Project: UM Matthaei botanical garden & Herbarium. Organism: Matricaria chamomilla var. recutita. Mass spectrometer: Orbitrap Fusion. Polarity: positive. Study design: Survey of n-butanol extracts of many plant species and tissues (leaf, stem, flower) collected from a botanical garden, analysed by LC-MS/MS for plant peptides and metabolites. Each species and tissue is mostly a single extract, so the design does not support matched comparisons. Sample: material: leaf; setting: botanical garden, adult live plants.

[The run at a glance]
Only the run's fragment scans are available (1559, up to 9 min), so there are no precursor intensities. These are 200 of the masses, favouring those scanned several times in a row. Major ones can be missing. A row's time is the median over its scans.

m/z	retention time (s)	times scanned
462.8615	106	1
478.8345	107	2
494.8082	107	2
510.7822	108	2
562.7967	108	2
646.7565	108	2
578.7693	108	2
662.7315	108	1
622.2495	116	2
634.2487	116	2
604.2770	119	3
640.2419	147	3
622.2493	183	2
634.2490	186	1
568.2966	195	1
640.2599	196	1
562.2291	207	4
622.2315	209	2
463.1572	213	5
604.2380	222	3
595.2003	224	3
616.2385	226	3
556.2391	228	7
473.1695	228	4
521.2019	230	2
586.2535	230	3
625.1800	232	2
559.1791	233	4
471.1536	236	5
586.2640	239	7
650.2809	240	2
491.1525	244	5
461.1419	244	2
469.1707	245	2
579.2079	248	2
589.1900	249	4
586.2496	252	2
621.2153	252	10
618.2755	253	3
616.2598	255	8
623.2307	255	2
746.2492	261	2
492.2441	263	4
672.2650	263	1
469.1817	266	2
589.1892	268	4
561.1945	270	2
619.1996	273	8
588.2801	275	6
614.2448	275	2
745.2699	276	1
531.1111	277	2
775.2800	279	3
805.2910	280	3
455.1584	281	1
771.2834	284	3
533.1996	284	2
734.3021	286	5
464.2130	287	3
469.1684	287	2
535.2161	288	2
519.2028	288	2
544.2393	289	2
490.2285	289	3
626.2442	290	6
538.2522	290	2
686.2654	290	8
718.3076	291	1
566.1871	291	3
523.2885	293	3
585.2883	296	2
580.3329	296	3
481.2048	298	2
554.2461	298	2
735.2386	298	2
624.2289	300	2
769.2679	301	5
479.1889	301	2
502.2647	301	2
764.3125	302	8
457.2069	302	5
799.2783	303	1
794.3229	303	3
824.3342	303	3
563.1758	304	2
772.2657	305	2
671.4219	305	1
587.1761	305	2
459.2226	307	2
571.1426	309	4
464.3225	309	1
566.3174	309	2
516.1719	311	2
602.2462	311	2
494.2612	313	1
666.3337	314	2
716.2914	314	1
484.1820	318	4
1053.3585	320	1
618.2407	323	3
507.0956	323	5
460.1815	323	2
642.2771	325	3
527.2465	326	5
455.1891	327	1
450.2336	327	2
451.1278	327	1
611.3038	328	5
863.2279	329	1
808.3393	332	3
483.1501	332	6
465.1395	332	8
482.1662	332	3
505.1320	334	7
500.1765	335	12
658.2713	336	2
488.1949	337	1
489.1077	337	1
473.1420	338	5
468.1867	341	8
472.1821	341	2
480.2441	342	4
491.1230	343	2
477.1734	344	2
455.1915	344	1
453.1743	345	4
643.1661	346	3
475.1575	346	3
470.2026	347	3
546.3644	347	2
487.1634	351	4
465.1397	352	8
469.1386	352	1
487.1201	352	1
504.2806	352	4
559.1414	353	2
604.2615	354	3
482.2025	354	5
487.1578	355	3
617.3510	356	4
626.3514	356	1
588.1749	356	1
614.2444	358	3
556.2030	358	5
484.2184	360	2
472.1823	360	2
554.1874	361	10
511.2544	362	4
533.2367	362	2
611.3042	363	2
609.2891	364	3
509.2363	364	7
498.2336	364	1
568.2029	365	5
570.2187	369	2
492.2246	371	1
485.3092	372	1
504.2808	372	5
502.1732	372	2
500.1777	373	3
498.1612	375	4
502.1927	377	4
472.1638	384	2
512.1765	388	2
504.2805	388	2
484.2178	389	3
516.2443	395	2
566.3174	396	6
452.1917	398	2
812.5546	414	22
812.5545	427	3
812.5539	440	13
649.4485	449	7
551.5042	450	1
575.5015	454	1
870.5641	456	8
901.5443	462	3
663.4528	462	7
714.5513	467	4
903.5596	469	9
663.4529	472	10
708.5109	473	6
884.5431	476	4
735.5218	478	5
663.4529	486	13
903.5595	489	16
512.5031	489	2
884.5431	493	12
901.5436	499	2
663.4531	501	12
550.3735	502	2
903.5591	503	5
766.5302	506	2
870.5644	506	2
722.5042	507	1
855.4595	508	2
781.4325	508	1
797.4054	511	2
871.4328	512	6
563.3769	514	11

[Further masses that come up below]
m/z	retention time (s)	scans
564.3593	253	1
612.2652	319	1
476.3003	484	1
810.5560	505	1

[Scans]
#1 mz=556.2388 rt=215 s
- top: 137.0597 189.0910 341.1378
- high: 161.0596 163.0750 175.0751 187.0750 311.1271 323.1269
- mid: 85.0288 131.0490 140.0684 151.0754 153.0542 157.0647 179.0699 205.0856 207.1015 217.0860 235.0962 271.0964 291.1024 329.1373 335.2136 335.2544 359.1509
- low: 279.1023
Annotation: [M+NH4]+ of C26H34O12; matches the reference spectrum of COc1cc(C(O)C2COC(c3ccc(OC4OC(CO)C(O)C(O)C4O)c(OC)c3)C2CO)ccc1O. The isomer olivil 4-O-glucopyranoside (COc1cc(CC2(O)COC(c3ccc(OC4OC(CO)C(O)C(O)C4O)c(OC)c3)C2CO)ccc1O) fits about as well. (Lignans, neolignans and related compounds / Lignan glycosides).
Peak formulas, by exact mass:
137.0597 C8H9O2+
153.0542 C8H9O3+
157.0647 C11H9O+
163.0750 C10H11O2+
175.0751 C11H11O2+
187.0750 C12H11O2+
189.0910 C12H13O2+
205.0856 C12H13O3+
207.1015 C12H15O3+
217.0860 C13H13O3+
235.0962 C13H15O4+
271.0964 C16H15O4+
279.1023 C18H15O3+
291.1024 C19H15O3+
329.1373 C19H21O5+
359.1509 C20H23O6+

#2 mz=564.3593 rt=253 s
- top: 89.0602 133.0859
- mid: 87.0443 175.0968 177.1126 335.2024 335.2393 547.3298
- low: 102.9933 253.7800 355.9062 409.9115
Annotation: Level 3: C24H50O13 | [M+NH4]+ | dodecaethylene glycol or isomer | OCCOCCOCCOCCOCCOCCOCCOCCOCCOCCOCCOCCO. Belongs to Organooxygen compounds.
Peak formulas, by exact mass:
87.0443 C4H7O2+
89.0602 C4H9O2+
133.0859 C6H13O3+
175.0968 C8H15O4+
177.1126 C8H17O4+

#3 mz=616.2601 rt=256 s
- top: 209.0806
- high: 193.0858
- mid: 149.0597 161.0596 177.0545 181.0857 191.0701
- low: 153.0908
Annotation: Tentatively COc1cc(C=CCO)cc(OC)c1OC(CO)C(O)c1cc(OC)c(OC2OC(CO)C(O)C(O)C2O)c(OC)c1 or a related isomer (C28H38O14, [M+NH4]+). Class: Lignan glycosides.
Ranked candidates for C28H38O14 [M+NH4]+:
COc1cc(C=CCO)cc(OC)c1OC(CO)C(O)c1cc(OC)c(OC2OC(CO)C(O)C(O)C2O)c(OC)c1, p=0.11
COc1cc(C(O)C(COC2OC(CO)C(O)C(O)C2O)Oc2c(OC)cc(C=CCO)cc2OC)cc(OC)c1O, p=0.09
COc1cc(C(O)C(CO)Oc2c(OC)cc(C=CCOC3OC(CO)C(O)C(O)C3O)cc2OC)cc(OC)c1O, p=0.04
COc1cc(C(O)C(COC2C(O)OC(CO)C(O)C2O)Oc2c(OC)cc(C=CCO)cc2OC)cc(OC)c1O, p=0.03
other, p=0.73
Peak formulas, by exact mass:
149.0597 C9H9O2+
153.0908 C9H13O2+
161.0596 C10H9O2+
177.0545 C10H9O3+
181.0857 C10H13O3+
191.0701 C11H11O3+
193.0858 C11H13O3+
209.0806 C11H13O4+

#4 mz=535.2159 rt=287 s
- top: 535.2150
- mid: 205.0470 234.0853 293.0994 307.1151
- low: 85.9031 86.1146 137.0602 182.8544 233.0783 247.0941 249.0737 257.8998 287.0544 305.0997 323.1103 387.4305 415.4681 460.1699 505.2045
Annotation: [M+Na]+ of C25H36O11, probably COc1cc(C(O)C(CO)Oc2c(OC)cc(CCCO)cc2OC)cc(OC)c1OC(CO)CO.
Ranked candidates for C25H36O11 [M+Na]+:
COc1cc(C(O)C(CO)Oc2c(OC)cc(CCCO)cc2OC)cc(OC)c1OC(CO)CO, p=0.71
other, p=0.29
Peak formulas, by exact mass:
137.0602 C8H9O2+
205.0470 C9H10NaO4+
233.0783 C11H14NaO4+
234.0853 C11H15NaO4+•
247.0941 C12H16NaO4+
249.0737 C11H14NaO5+
293.0994 C13H18NaO6+
305.0997 C14H18NaO6+
307.1151 C14H20NaO6+
323.1103 C14H20NaO7+
460.1699 C22H29NaO9+•
505.2045 C24H34NaO10+
535.2150 precursor

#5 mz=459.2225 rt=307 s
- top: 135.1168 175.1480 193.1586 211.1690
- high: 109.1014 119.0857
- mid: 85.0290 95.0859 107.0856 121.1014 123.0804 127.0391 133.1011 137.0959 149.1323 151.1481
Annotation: Tentatively CC1=CC(=O)CC(C)(C)C1CCC(C)OC1OC(COC(=O)CC(=O)O)C(O)C(O)C1O or a related isomer (C22H34O10, [M+H]+). Class: Fatty Acyls.
Peak formulas, by exact mass:
85.0290 C4H5O2+
95.0859 C7H11+
107.0856 C8H11+
109.1014 C8H13+
119.0857 C9H11+
121.1014 C9H13+
123.0804 C8H11O+
127.0391 C6H7O3+
133.1011 C10H13+
135.1168 C10H15+
137.0959 C9H13O+
149.1323 C11H17+
151.1481 C11H19+
175.1480 C13H19+
193.1586 C13H21O+
211.1690 C13H23O2+

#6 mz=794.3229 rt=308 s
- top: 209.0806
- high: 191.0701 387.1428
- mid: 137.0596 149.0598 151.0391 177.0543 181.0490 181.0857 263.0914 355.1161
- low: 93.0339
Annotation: Tentatively COc1cc(C(O)C(CO)Oc2c(OC)cc(C3OC(c4cc(OC)c(O)c(OC)c4)C4COCC34)cc2OC)ccc1OC1OC(CO)C(O)C(O)C1O or a related isomer (C38H48O17, [M+NH4]+). Class: Lignan glycosides.
Peak formulas, by exact mass:
93.0339 C6H5O+
137.0596 C8H9O2+
149.0598 C9H9O2+
151.0391 C8H7O3+
177.0543 C10H9O3+
181.0490 C9H9O4+
181.0857 C10H13O3+
191.0701 C11H11O3+
209.0806 C11H13O4+
263.0914 C14H15O5+
355.1161 C20H19O6+
387.1428 C21H23O7+

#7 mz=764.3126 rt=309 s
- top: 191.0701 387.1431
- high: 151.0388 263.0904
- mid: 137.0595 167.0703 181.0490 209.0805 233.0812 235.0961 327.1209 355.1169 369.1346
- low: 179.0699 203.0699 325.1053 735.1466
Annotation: Tentatively COc1cc(C2OC(c3cc(OC)c(OC(CO)C(O)c4ccc(OC5OC(CO)C(O)C(O)C5O)c(OC)c4)c(OC)c3)C3COCC23)ccc1O or a related isomer (C37H46O16, [M+NH4]+). Class: Lignan glycosides.
Peak formulas, by exact mass:
137.0595 C8H9O2+
151.0388 C8H7O3+
167.0703 C9H11O3+
179.0699 C10H11O3+
181.0490 C9H9O4+
191.0701 C11H11O3+
203.0699 C12H11O3+
209.0805 C11H13O4+
233.0812 C13H13O4+
235.0961 C13H15O4+
263.0904 C14H15O5+
355.1169 C20H19O6+
369.1346 C21H21O6+
387.1431 C21H23O7+

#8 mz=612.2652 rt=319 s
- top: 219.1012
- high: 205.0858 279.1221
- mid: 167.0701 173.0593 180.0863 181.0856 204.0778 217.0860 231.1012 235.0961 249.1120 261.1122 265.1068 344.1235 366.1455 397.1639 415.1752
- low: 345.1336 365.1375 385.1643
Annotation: Tentatively COc1cc(C2OCC3C(c4cc(OC)c(OC5OC(CO)C(O)C(O)C5O)c(OC)c4)OCC23)cc(OC)c1OC or a related isomer (C29H38O13, [M+NH4]+). Class: Lignan glycosides.
Ranked candidates for C29H38O13 [M+NH4]+:
COc1cc(C2OCC3C(c4cc(OC)c(OC5OC(CO)C(O)C(O)C5O)c(OC)c4)OCC23)cc(OC)c1OC, p=0.18
COc1cc(C2OCC3C(c4cc(OC)c(OC)c(OC5OC(CO)C(O)C(O)C5O)c4)OCC23)cc(OC)c1OC (in silico), p=0.03
other, p=0.79
Peak formulas, by exact mass:
167.0701 C9H11O3+
173.0593 C11H9O2+
180.0863 C6H14NO5+
181.0856 C10H13O3+
204.0778 C12H12O3+•
205.0858 C12H13O3+
217.0860 C13H13O3+
219.1012 C13H15O3+
231.1012 C14H15O3+
235.0961 C13H15O4+
249.1120 C14H17O4+
261.1122 C15H17O4+
265.1068 C14H17O5+
279.1221 C15H19O5+
345.1336 C19H21O6+
385.1643 C22H25O6+
415.1752 C23H27O7+

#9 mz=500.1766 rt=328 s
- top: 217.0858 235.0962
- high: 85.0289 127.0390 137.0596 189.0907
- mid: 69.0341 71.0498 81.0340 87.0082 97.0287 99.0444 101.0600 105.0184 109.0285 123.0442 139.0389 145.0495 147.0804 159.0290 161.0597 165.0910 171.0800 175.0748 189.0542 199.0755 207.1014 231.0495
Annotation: Likely formula C22H26O12 ([M+NH4]+, ion C22H30NO12+).
Peak formulas, by exact mass:
69.0341 C4H5O+
71.0498 C4H7O+
81.0340 C5H5O+
85.0289 C4H5O2+
87.0082 C3H3O3+
97.0287 C5H5O2+
99.0444 C5H7O2+
101.0600 C5H9O2+
105.0184 C3H5O4+
109.0285 C6H5O2+
123.0442 C7H7O2+
127.0390 C6H7O3+
137.0596 C8H9O2+
139.0389 C7H7O3+
145.0495 C6H9O4+
147.0804 C10H11O+
159.0290 C6H7O5+
161.0597 C10H9O2+
165.0910 C10H13O2+
171.0800 C12H11O+
175.0748 C11H11O2+
189.0542 C11H9O3+
189.0907 C12H13O2+
199.0755 C13H11O2+
207.1014 C12H15O3+
217.0858 C13H13O3+
231.0495 C9H11O7+
235.0962 C13H15O4+

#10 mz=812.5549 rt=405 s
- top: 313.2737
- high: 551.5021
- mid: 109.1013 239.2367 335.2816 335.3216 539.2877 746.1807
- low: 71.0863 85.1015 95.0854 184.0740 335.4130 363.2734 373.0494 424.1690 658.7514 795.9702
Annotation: sulfoquinovosyldiacylglycerol; SQDG 16:0_16:0; C41H78O12S; [M+NH4]+. Branching and the place of the chain on the backbone are not determined.
Peak formulas, by exact mass:
71.0863 C5H11+
85.1015 C6H13+
95.0854 C7H11+
109.1013 C8H13+
239.2367 C16H31O+
313.2737 C19H37O3+
335.2816 C21H37NO2+•
539.2877 C25H47O10S+
551.5021 C35H67O4+

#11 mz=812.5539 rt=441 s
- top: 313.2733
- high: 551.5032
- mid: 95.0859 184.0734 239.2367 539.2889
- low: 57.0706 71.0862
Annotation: Level 3: SQDG 16:0_16:0 | C41H78O12S | [M+NH4]+. The spectrum gives chain length, not branching or attachment site.
Peak formulas, by exact mass:
57.0706 C4H9+
71.0862 C5H11+
95.0859 C7H11+
239.2367 C16H31O+
313.2733 C19H37O3+
539.2889 C25H47O10S+
551.5032 C35H67O4+

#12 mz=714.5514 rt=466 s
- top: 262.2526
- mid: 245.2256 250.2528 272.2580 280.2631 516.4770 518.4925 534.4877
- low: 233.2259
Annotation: Tentatively the lipid HexCer 34:2;O3 (C40H75NO9, [M+H]+).
Peak formulas, by exact mass:
233.2259 C17H29+
245.2256 C18H29+
250.2528 C17H32N+
262.2526 C18H32N+
272.2580 C16H34NO2+
280.2631 C18H34NO+
516.4770 C34H62NO2+
518.4925 C34H64NO2+
534.4877 C34H64NO3+

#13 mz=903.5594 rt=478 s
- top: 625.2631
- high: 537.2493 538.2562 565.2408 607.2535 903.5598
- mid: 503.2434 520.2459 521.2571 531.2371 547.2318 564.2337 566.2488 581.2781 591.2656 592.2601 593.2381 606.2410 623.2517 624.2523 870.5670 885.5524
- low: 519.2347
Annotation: Tentatively C=Cc1c(C)c2cc3nc(c4c5nc(cc6[nH]c(cc1[nH]2)c(C)c6CC)C(C)=C5C(=O)OC4(O)C(=O)OC)C(CCC(=O)OCC=C(C)CCCC(C)CCCC(C)CCCC(C)C)C3C or a related isomer (C55H74N4O7, [M+H]+). Class: Tetrapyrroles and derivatives.
Peak formulas, by exact mass:
520.2459 C29H34N3O6+
521.2571 C32H33N4O3+
537.2493 C32H33N4O4+
538.2562 C29H36N3O7+
581.2781 C34H37N4O5+
593.2381 C34H33N4O6+
607.2535 C35H35N4O6+
623.2517 C35H35N4O7+
625.2631 C35H37N4O7+
885.5524 C55H73N4O6+
903.5598 precursor

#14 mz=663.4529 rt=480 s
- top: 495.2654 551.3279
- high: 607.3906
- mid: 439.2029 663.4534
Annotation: [M+H]+ of Tris(2,4-di-tert-butylphenyl)phosphate (C42H63O4P); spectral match. CC(C)(C)c1ccc(OP(=O)(Oc2ccc(C(C)(C)C)cc2C(C)(C)C)Oc2ccc(C(C)(C)C)cc2C(C)(C)C)c(C(C)(C)C)c1. Compound class: Organic acids and derivatives > Organic phosphoric acids and derivatives.
Peak formulas, by exact mass:
439.2029 C26H32O4P+
495.2654 C30H40O4P+
551.3279 C34H48O4P+
607.3906 C38H56O4P+
663.4534 precursor

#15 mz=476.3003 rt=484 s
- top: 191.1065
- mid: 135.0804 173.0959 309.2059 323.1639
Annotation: [M+NH4]+ of C27H38O6, probably CCCCOCCOCC(O)COc1ccc(C(C)(C)c2ccc(OCC3CO3)cc2)cc1. Class: Benzene and substituted derivatives.
Ranked candidates for C27H38O6 [M+NH4]+:
CCCCOCCOCC(O)COc1ccc(C(C)(C)c2ccc(OCC3CO3)cc2)cc1, p=0.78
other, p=0.22
Peak formulas, by exact mass:
135.0804 C9H11O+
173.0959 C12H13O+
191.1065 C12H15O2+ from *C(C)(C)c1ccc(OCC2CO2)cc1
309.2059 C18H29O4+ from *C(C)(C)c1ccc(OCC(O)COCCOCCCC)cc1

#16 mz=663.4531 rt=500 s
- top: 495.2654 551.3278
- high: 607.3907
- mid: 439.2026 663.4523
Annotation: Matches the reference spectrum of Tris(2,4-di-tert-butylphenyl)phosphate. Formula C42H63O4P, ion [M+H]+, structure CC(C)(C)c1ccc(OP(=O)(Oc2ccc(C(C)(C)C)cc2C(C)(C)C)Oc2ccc(C(C)(C)C)cc2C(C)(C)C)c(C(C)(C)C)c1. Isomers are not excluded. Compound class: Organic phosphoric acids and derivatives.
Peak formulas, by exact mass:
439.2026 C26H32O4P+
495.2654 C30H40O4P+
551.3278 C34H48O4P+
607.3907 C38H56O4P+
663.4523 precursor

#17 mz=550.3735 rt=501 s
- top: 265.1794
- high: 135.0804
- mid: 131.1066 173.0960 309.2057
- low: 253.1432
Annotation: [M+NH4]+ of C31H48O7; best candidate, uncertain: CCCCOCCOCC(O)COc1ccc(C(C)(C)c2ccc(OCC(O)COCCCC)cc2)cc1. Class: Benzene and substituted derivatives.
Ranked candidates for C31H48O7 [M+NH4]+:
CCCCOCCOCC(O)COc1ccc(C(C)(C)c2ccc(OCC(O)COCCCC)cc2)cc1, p=0.65
CC(C)COCCOCC(O)COc1ccc(C(C)(C)c2ccc(OCC(O)COCC(C)C)cc2)cc1 (in silico), p=0.03
other, p=0.32
Peak formulas, by exact mass:
131.1066 C7H15O2+
135.0804 C9H11O+
173.0960 C12H13O+
253.1432 C14H21O4+
265.1794 C16H25O3+
309.2057 C18H29O4+

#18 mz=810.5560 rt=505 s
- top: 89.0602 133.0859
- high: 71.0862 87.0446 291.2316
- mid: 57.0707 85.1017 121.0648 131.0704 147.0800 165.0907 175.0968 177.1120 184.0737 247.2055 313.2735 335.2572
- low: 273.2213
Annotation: Tentatively CCCCCCCCCc1ccc(OCCOCCOCCOCCOCCOCCOCCOCCOCCOCCOCCOCCOCCO)cc1 or a related isomer (C41H76O14, [M+NH4]+).
Ranked candidates for C41H76O14 [M+NH4]+:
CCCCCCCCCc1ccc(OCCOCCOCCOCCOCCOCCOCCOCCOCCOCCOCCOCCOCCO)cc1, p=0.23
CCCCCCC(C)(C)c1ccc(OCCOCCOCCOCCOCCOCCOCCOCCOCCOCCOCCOCCOCCO)cc1, p=0.05
CCC(C)CCC(CC)c1ccc(OCCOCCOCCOCCOCCOCCOCCOCCOCCOCCOCCOCCOCCO)cc1, p=0.05
CCCCCC(C)(CC)c1ccc(OCCOCCOCCOCCOCCOCCOCCOCCOCCOCCOCCOCCOCCO)cc1, p=0.03
other, p=0.64
Peak formulas, by exact mass:
57.0707 C4H9+
71.0862 C5H11+
85.1017 C6H13+
87.0446 C4H7O2+
89.0602 C4H9O2+
121.0648 C8H9O+
131.0704 C6H11O3+
133.0859 C6H13O3+
147.0800 C10H11O+
165.0907 C10H13O2+
175.0968 C8H15O4+
177.1120 C8H17O4+
247.2055 C17H27O+
273.2213 C19H29O+
291.2316 C19H31O2+
313.2735 C19H37O3+
335.2572 C21H35O3+

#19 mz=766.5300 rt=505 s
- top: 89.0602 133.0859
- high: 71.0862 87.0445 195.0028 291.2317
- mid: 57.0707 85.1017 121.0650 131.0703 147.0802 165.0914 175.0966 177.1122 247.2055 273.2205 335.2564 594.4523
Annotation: Tentatively CCCCCCCCCc1ccc(OCCOCCOCCOCCOCCOCCOCCOCCOCCOCCOCCOCCO)cc1 or a related isomer (C39H72O13, [M+NH4]+).
Ranked candidates for C39H72O13 [M+NH4]+:
CCCCCCCCCc1ccc(OCCOCCOCCOCCOCCOCCOCCOCCOCCOCCOCCOCCO)cc1, p=0.33
CCCCCCC(C)(C)c1ccc(OCCOCCOCCOCCOCCOCCOCCOCCOCCOCCOCCOCCO)cc1, p=0.04
other, p=0.63
Peak formulas, by exact mass:
57.0707 C4H9+
71.0862 C5H11+
85.1017 C6H13+
87.0445 C4H7O2+
89.0602 C4H9O2+
121.0650 C8H9O+
131.0703 C6H11O3+
133.0859 C6H13O3+
147.0802 C10H11O+
165.0914 C10H13O2+
175.0966 C8H15O4+
177.1122 C8H17O4+
247.2055 C17H27O+
273.2205 C19H29O+
291.2317 C19H31O2+

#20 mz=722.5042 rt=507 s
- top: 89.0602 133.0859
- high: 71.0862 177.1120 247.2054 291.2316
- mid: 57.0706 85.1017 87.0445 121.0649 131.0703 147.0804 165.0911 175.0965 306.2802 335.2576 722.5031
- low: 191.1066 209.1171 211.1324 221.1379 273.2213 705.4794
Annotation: Tentatively CCCCCCCCCc1ccc(OCCOCCOCCOCCOCCOCCOCCOCCOCCOCCOCCO)cc1 or a related isomer (C37H68O12, [M+NH4]+). Class: Phenol ethers.
Ranked candidates for C37H68O12 [M+NH4]+:
CCCCCCCCCc1ccc(OCCOCCOCCOCCOCCOCCOCCOCCOCCOCCOCCO)cc1, p=0.37
CCCCCCC(C)(C)c1ccc(OCCOCCOCCOCCOCCOCCOCCOCCOCCOCCOCCO)cc1, p=0.11
CCC(C)CCC(CC)c1ccc(OCCOCCOCCOCCOCCOCCOCCOCCOCCOCCOCCO)cc1, p=0.06
other, p=0.46
Peak formulas, by exact mass:
57.0706 C4H9+
71.0862 C5H11+
85.1017 C6H13+
87.0445 C4H7O2+
89.0602 C4H9O2+
121.0649 C8H9O+
131.0703 C6H11O3+
133.0859 C6H13O3+
147.0804 C10H11O+
165.0911 C10H13O2+
175.0965 C8H15O4+
177.1120 C8H17O4+
191.1066 C12H15O2+
209.1171 C12H17O3+
211.1324 C12H19O3+
221.1379 C10H21O5+
247.2054 C17H27O+
273.2213 C19H29O+
291.2316 C19H31O2+
306.2802 C20H36NO+
335.2576 C21H35O3+
705.4794 C37H69O12+
722.5031 precursor

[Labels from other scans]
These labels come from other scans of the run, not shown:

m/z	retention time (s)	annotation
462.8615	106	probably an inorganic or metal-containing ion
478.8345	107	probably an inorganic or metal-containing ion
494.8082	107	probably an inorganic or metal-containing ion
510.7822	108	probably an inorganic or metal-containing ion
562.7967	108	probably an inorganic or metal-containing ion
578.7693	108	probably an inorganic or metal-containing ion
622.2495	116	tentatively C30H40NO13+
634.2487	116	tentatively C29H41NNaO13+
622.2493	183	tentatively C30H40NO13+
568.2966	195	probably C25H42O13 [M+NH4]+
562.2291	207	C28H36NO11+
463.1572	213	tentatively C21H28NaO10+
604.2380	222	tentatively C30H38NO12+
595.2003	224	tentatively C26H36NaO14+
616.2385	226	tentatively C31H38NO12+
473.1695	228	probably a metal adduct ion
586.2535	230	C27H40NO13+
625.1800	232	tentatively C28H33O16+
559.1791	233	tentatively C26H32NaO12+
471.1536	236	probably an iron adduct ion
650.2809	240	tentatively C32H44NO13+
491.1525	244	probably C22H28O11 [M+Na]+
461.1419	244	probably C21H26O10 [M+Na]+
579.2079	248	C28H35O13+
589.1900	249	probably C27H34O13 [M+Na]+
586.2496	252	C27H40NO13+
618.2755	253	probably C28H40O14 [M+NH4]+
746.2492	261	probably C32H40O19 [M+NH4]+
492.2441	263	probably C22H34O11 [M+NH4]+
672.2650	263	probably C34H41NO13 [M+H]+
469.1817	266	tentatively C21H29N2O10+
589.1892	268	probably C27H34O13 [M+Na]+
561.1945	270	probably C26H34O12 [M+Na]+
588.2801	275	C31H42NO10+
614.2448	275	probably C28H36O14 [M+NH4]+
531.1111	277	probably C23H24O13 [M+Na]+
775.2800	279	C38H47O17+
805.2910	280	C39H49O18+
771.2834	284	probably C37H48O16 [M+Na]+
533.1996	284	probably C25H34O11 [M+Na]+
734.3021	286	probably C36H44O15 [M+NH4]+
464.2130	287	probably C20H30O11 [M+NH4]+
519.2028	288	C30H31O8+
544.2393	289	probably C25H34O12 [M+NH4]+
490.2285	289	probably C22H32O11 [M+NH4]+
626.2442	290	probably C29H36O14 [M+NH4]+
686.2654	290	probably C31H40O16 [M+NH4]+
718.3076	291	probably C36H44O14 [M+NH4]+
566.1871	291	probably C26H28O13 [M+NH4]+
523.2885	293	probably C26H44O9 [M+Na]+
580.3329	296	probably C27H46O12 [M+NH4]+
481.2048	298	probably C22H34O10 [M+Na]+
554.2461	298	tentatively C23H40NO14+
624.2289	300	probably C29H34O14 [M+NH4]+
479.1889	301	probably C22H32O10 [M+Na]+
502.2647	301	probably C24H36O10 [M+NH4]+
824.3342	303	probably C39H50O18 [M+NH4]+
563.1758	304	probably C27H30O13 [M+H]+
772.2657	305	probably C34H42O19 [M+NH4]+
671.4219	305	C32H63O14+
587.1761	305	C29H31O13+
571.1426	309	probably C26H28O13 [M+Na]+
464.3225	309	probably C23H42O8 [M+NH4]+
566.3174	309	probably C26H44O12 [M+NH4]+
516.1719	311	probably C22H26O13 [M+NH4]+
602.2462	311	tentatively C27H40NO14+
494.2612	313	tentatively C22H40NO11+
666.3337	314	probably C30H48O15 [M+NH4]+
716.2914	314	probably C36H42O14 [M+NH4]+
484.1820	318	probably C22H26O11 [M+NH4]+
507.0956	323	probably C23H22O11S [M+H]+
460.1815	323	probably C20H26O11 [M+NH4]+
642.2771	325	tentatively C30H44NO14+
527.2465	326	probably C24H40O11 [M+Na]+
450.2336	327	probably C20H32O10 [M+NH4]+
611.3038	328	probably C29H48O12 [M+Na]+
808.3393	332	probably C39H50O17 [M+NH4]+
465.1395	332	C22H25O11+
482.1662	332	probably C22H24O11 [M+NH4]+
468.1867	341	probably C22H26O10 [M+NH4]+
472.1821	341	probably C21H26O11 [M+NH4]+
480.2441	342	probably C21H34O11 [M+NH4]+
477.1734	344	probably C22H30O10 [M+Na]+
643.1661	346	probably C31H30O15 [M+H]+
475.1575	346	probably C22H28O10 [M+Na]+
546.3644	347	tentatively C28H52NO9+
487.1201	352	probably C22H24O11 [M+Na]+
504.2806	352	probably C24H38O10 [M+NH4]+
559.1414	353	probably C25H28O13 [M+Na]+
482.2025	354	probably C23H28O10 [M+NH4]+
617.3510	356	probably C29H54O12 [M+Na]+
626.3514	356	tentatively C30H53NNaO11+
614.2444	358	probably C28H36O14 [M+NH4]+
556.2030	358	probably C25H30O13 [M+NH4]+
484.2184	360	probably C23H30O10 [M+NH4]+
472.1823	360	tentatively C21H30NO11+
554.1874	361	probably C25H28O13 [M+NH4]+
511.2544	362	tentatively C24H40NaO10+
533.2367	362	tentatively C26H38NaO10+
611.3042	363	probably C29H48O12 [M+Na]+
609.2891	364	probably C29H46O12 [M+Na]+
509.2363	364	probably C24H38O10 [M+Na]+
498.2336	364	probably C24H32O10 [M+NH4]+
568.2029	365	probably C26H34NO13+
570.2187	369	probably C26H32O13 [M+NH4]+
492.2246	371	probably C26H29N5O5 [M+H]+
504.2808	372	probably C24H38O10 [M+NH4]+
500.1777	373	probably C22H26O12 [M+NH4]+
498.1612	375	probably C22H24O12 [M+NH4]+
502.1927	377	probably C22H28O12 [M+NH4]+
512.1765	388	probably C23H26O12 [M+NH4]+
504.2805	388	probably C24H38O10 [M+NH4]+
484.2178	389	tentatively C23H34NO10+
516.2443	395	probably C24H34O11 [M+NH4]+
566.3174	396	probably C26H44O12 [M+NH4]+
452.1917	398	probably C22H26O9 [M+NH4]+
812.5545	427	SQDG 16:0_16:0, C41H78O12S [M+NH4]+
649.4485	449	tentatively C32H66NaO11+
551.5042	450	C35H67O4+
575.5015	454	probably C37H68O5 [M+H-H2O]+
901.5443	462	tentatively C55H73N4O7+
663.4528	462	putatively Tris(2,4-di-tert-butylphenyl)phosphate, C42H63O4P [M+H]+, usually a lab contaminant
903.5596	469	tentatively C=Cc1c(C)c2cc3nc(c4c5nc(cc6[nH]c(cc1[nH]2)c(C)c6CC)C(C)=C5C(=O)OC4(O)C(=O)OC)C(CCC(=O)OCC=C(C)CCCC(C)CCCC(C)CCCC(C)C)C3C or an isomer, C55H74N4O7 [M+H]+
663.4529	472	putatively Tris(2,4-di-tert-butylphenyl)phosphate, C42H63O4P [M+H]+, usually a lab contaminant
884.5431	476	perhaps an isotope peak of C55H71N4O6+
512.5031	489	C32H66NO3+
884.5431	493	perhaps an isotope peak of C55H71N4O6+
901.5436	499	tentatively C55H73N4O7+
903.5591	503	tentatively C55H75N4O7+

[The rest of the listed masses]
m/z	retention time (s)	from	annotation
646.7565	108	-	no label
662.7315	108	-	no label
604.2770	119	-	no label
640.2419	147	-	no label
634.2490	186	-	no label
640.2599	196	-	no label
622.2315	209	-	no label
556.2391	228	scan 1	putatively COc1cc(C(O)C2COC(c3ccc(OC4OC(CO)C(O)C(O)C4O)c(OC)c3)C2CO)ccc1O or an isomer, C26H34O12 [M+NH4]+
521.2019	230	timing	probably [M+H-H2O]+ of the molecule that gives 556.2391 (C26H34O12)
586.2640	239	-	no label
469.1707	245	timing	probably [M+H]+ of the molecule that gives 491.1525 (C22H28O11)
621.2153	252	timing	probably [M+Na]+ of the molecule that gives 616.2598 (C28H38O14)
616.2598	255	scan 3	tentatively COc1cc(C=CCO)cc(OC)c1OC(CO)C(O)c1cc(OC)c(OC2OC(CO)C(O)C(O)C2O)c(OC)c1 or an isomer, C28H38O14 [M+NH4]+
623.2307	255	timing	probably [M+Na]+ of the molecule that gives 618.2755 (C28H40O14)
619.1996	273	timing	probably [M+Na]+ of the molecule that gives 614.2448 (C28H36O14)
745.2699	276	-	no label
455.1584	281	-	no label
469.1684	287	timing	probably [M+Na]+ of the molecule that gives 464.2130 (C20H30O11)
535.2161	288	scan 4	likely COc1cc(C(O)C(CO)Oc2c(OC)cc(CCCO)cc2OC)cc(OC)c1OC(CO)CO, C25H36O11 [M+Na]+
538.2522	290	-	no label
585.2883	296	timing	probably [M+Na]+ of the molecule that gives 580.3329 (C27H46O12)
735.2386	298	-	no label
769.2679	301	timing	probably [M+Na]+ of the molecule that gives 764.3125 (C37H46O16)
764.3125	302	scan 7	tentatively COc1cc(C2OC(c3cc(OC)c(OC(CO)C(O)c4ccc(OC5OC(CO)C(O)C(O)C5O)c(OC)c4)c(OC)c3)C3COCC23)ccc1O or an isomer, C37H46O16 [M+NH4]+
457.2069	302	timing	probably [M+H]+ of the molecule that gives 479.1889 (C22H32O10)
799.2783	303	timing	probably [M+Na]+ of the molecule that gives 794.3229 (C38H48O17)
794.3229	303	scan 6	tentatively COc1cc(C(O)C(CO)Oc2c(OC)cc(C3OC(c4cc(OC)c(O)c(OC)c4)C4COCC34)cc2OC)ccc1OC1OC(CO)C(O)C(O)C1O or an isomer, C38H48O17 [M+NH4]+
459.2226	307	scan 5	tentatively CC1=CC(=O)CC(C)(C)C1CCC(C)OC1OC(COC(=O)CC(=O)O)C(O)C(O)C1O or an isomer, C22H34O10 [M+H]+
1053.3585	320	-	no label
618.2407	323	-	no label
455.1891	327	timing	probably [M+Na]+ of the molecule that gives 450.2336 (C20H32O10)
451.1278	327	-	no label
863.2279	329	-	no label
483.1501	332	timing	probably [M+H]+ of the molecule that gives 500.1765 (C22H26O12)
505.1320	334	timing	probably [M+Na]+ of the molecule that gives 500.1765 (C22H26O12)
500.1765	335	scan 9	probably C22H26O12 [M+NH4]+
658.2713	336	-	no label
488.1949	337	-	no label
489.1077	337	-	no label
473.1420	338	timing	probably [M+Na]+ of the molecule that gives 468.1867 (C22H26O10)
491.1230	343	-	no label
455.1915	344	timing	probably [M+H]+ of the molecule that gives 477.1734 (C22H30O10)
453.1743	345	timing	probably [M+H]+ of the molecule that gives 475.1575 (C22H28O10)
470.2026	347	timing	probably [M+NH4]+ of the molecule that gives 475.1575 (C22H28O10)
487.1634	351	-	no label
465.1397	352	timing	probably [M+H]+ of the molecule that gives 487.1201 (C22H24O11)
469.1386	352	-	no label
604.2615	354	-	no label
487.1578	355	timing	probably [M+Na]+ of the molecule that gives 482.2025 (C23H28O10)
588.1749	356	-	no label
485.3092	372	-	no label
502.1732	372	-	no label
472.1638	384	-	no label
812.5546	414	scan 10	SQDG 16:0_16:0, C41H78O12S [M+NH4]+
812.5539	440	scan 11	SQDG 16:0_16:0, C41H78O12S [M+NH4]+
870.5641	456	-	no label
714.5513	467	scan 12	tentatively HexCer 34:2;O3, C40H75NO9 [M+H]+
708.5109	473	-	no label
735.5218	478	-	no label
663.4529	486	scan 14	putatively Tris(2,4-di-tert-butylphenyl)phosphate, C42H63O4P [M+H]+, usually a lab contaminant
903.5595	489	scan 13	tentatively C=Cc1c(C)c2cc3nc(c4c5nc(cc6[nH]c(cc1[nH]2)c(C)c6CC)C(C)=C5C(=O)OC4(O)C(=O)OC)C(CCC(=O)OCC=C(C)CCCC(C)CCCC(C)CCCC(C)C)C3C or an isomer, C55H74N4O7 [M+H]+
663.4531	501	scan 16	putatively Tris(2,4-di-tert-butylphenyl)phosphate, C42H63O4P [M+H]+, usually a lab contaminant
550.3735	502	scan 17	tentatively CCCCOCCOCC(O)COc1ccc(C(C)(C)c2ccc(OCC(O)COCCCC)cc2)cc1, C31H48O7 [M+NH4]+, usually a lab contaminant
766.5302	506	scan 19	tentatively CCCCCCCCCc1ccc(OCCOCCOCCOCCOCCOCCOCCOCCOCCOCCOCCOCCO)cc1 or an isomer, C39H72O13 [M+NH4]+, usually a lab contaminant
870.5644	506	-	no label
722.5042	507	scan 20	tentatively CCCCCCCCCc1ccc(OCCOCCOCCOCCOCCOCCOCCOCCOCCOCCOCCO)cc1 or an isomer, C37H68O12 [M+NH4]+, usually a lab contaminant
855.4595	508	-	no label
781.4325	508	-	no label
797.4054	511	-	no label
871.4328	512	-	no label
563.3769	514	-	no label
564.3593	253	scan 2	tentatively dodecaethylene glycol or an isomer, C24H50O13 [M+NH4]+, usually a lab contaminant
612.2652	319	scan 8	tentatively COc1cc(C2OCC3C(c4cc(OC)c(OC5OC(CO)C(O)C(O)C5O)c(OC)c4)OCC23)cc(OC)c1OC or an isomer, C29H38O13 [M+NH4]+
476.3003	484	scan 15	likely CCCCOCCOCC(O)COc1ccc(C(C)(C)c2ccc(OCC3CO3)cc2)cc1, C27H38O6 [M+NH4]+, usually a lab contaminant
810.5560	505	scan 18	tentatively CCCCCCCCCc1ccc(OCCOCCOCCOCCOCCOCCOCCOCCOCCOCCOCCOCCOCCO)cc1 or an isomer, C41H76O14 [M+NH4]+, usually a lab contaminant

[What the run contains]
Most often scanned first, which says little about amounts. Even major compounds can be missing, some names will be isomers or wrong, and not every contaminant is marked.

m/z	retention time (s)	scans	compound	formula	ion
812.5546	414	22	SQDG 16:0_16:0	C41H78O12S	[M+NH4]+
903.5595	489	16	tentatively C=Cc1c(C)c2cc3nc(c4c5nc(cc6[nH]c(cc1[nH]2)c(C)c6CC)C(C)=C5C(=O)OC4(O)C(=O)OC)C(CCC(=O)OCC=C(C)CCCC(C)CCCC(C)CCCC(C)C)C3C or an isomer	C55H74N4O7	[M+H]+
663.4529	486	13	putatively Tris(2,4-di-tert-butylphenyl)phosphate, usually a lab contaminant	C42H63O4P	[M+H]+
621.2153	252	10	tentatively COc1cc(C=CCO)cc(OC)c1OC(CO)C(O)c1cc(OC)c(OC2OC(CO)C(O)C(O)C2O)c(OC)c1 or an isomer	C28H38O14	probably [M+Na]+
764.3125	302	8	tentatively COc1cc(C2OC(c3cc(OC)c(OC(CO)C(O)c4ccc(OC5OC(CO)C(O)C(O)C5O)c(OC)c4)c(OC)c3)C3COCC23)ccc1O or an isomer	C37H46O16	[M+NH4]+
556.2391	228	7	putatively COc1cc(C(O)C2COC(c3ccc(OC4OC(CO)C(O)C(O)C4O)c(OC)c3)C2CO)ccc1O or an isomer	C26H34O12	[M+NH4]+
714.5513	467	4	tentatively HexCer 34:2;O3	C40H75NO9	[M+H]+
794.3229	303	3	tentatively COc1cc(C(O)C(CO)Oc2c(OC)cc(C3OC(c4cc(OC)c(O)c(OC)c4)C4COCC34)cc2OC)ccc1OC1OC(CO)C(O)C(O)C1O or an isomer	C38H48O17	[M+NH4]+
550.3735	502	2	tentatively CCCCOCCOCC(O)COc1ccc(C(C)(C)c2ccc(OCC(O)COCCCC)cc2)cc1, usually a lab contaminant	C31H48O7	[M+NH4]+
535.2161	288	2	likely COc1cc(C(O)C(CO)Oc2c(OC)cc(CCCO)cc2OC)cc(OC)c1OC(CO)CO	C25H36O11	[M+Na]+
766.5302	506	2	tentatively CCCCCCCCCc1ccc(OCCOCCOCCOCCOCCOCCOCCOCCOCCOCCOCCOCCO)cc1 or an isomer, usually a lab contaminant	C39H72O13	[M+NH4]+
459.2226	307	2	tentatively CC1=CC(=O)CC(C)(C)C1CCC(C)OC1OC(COC(=O)CC(=O)O)C(O)C(O)C1O or an isomer	C22H34O10	[M+H]+
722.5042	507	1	tentatively CCCCCCCCCc1ccc(OCCOCCOCCOCCOCCOCCOCCOCCOCCOCCOCCO)cc1 or an isomer, usually a lab contaminant	C37H68O12	[M+NH4]+
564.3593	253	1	tentatively dodecaethylene glycol or an isomer, usually a lab contaminant	C24H50O13	[M+NH4]+
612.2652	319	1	tentatively COc1cc(C2OCC3C(c4cc(OC)c(OC5OC(CO)C(O)C(O)C5O)c(OC)c4)OCC23)cc(OC)c1OC or an isomer	C29H38O13	[M+NH4]+
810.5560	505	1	tentatively CCCCCCCCCc1ccc(OCCOCCOCCOCCOCCOCCOCCOCCOCCOCCOCCOCCOCCO)cc1 or an isomer, usually a lab contaminant	C41H76O14	[M+NH4]+
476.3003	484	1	likely CCCCOCCOCC(O)COc1ccc(C(C)(C)c2ccc(OCC3CO3)cc2)cc1, usually a lab contaminant	C27H38O6	[M+NH4]+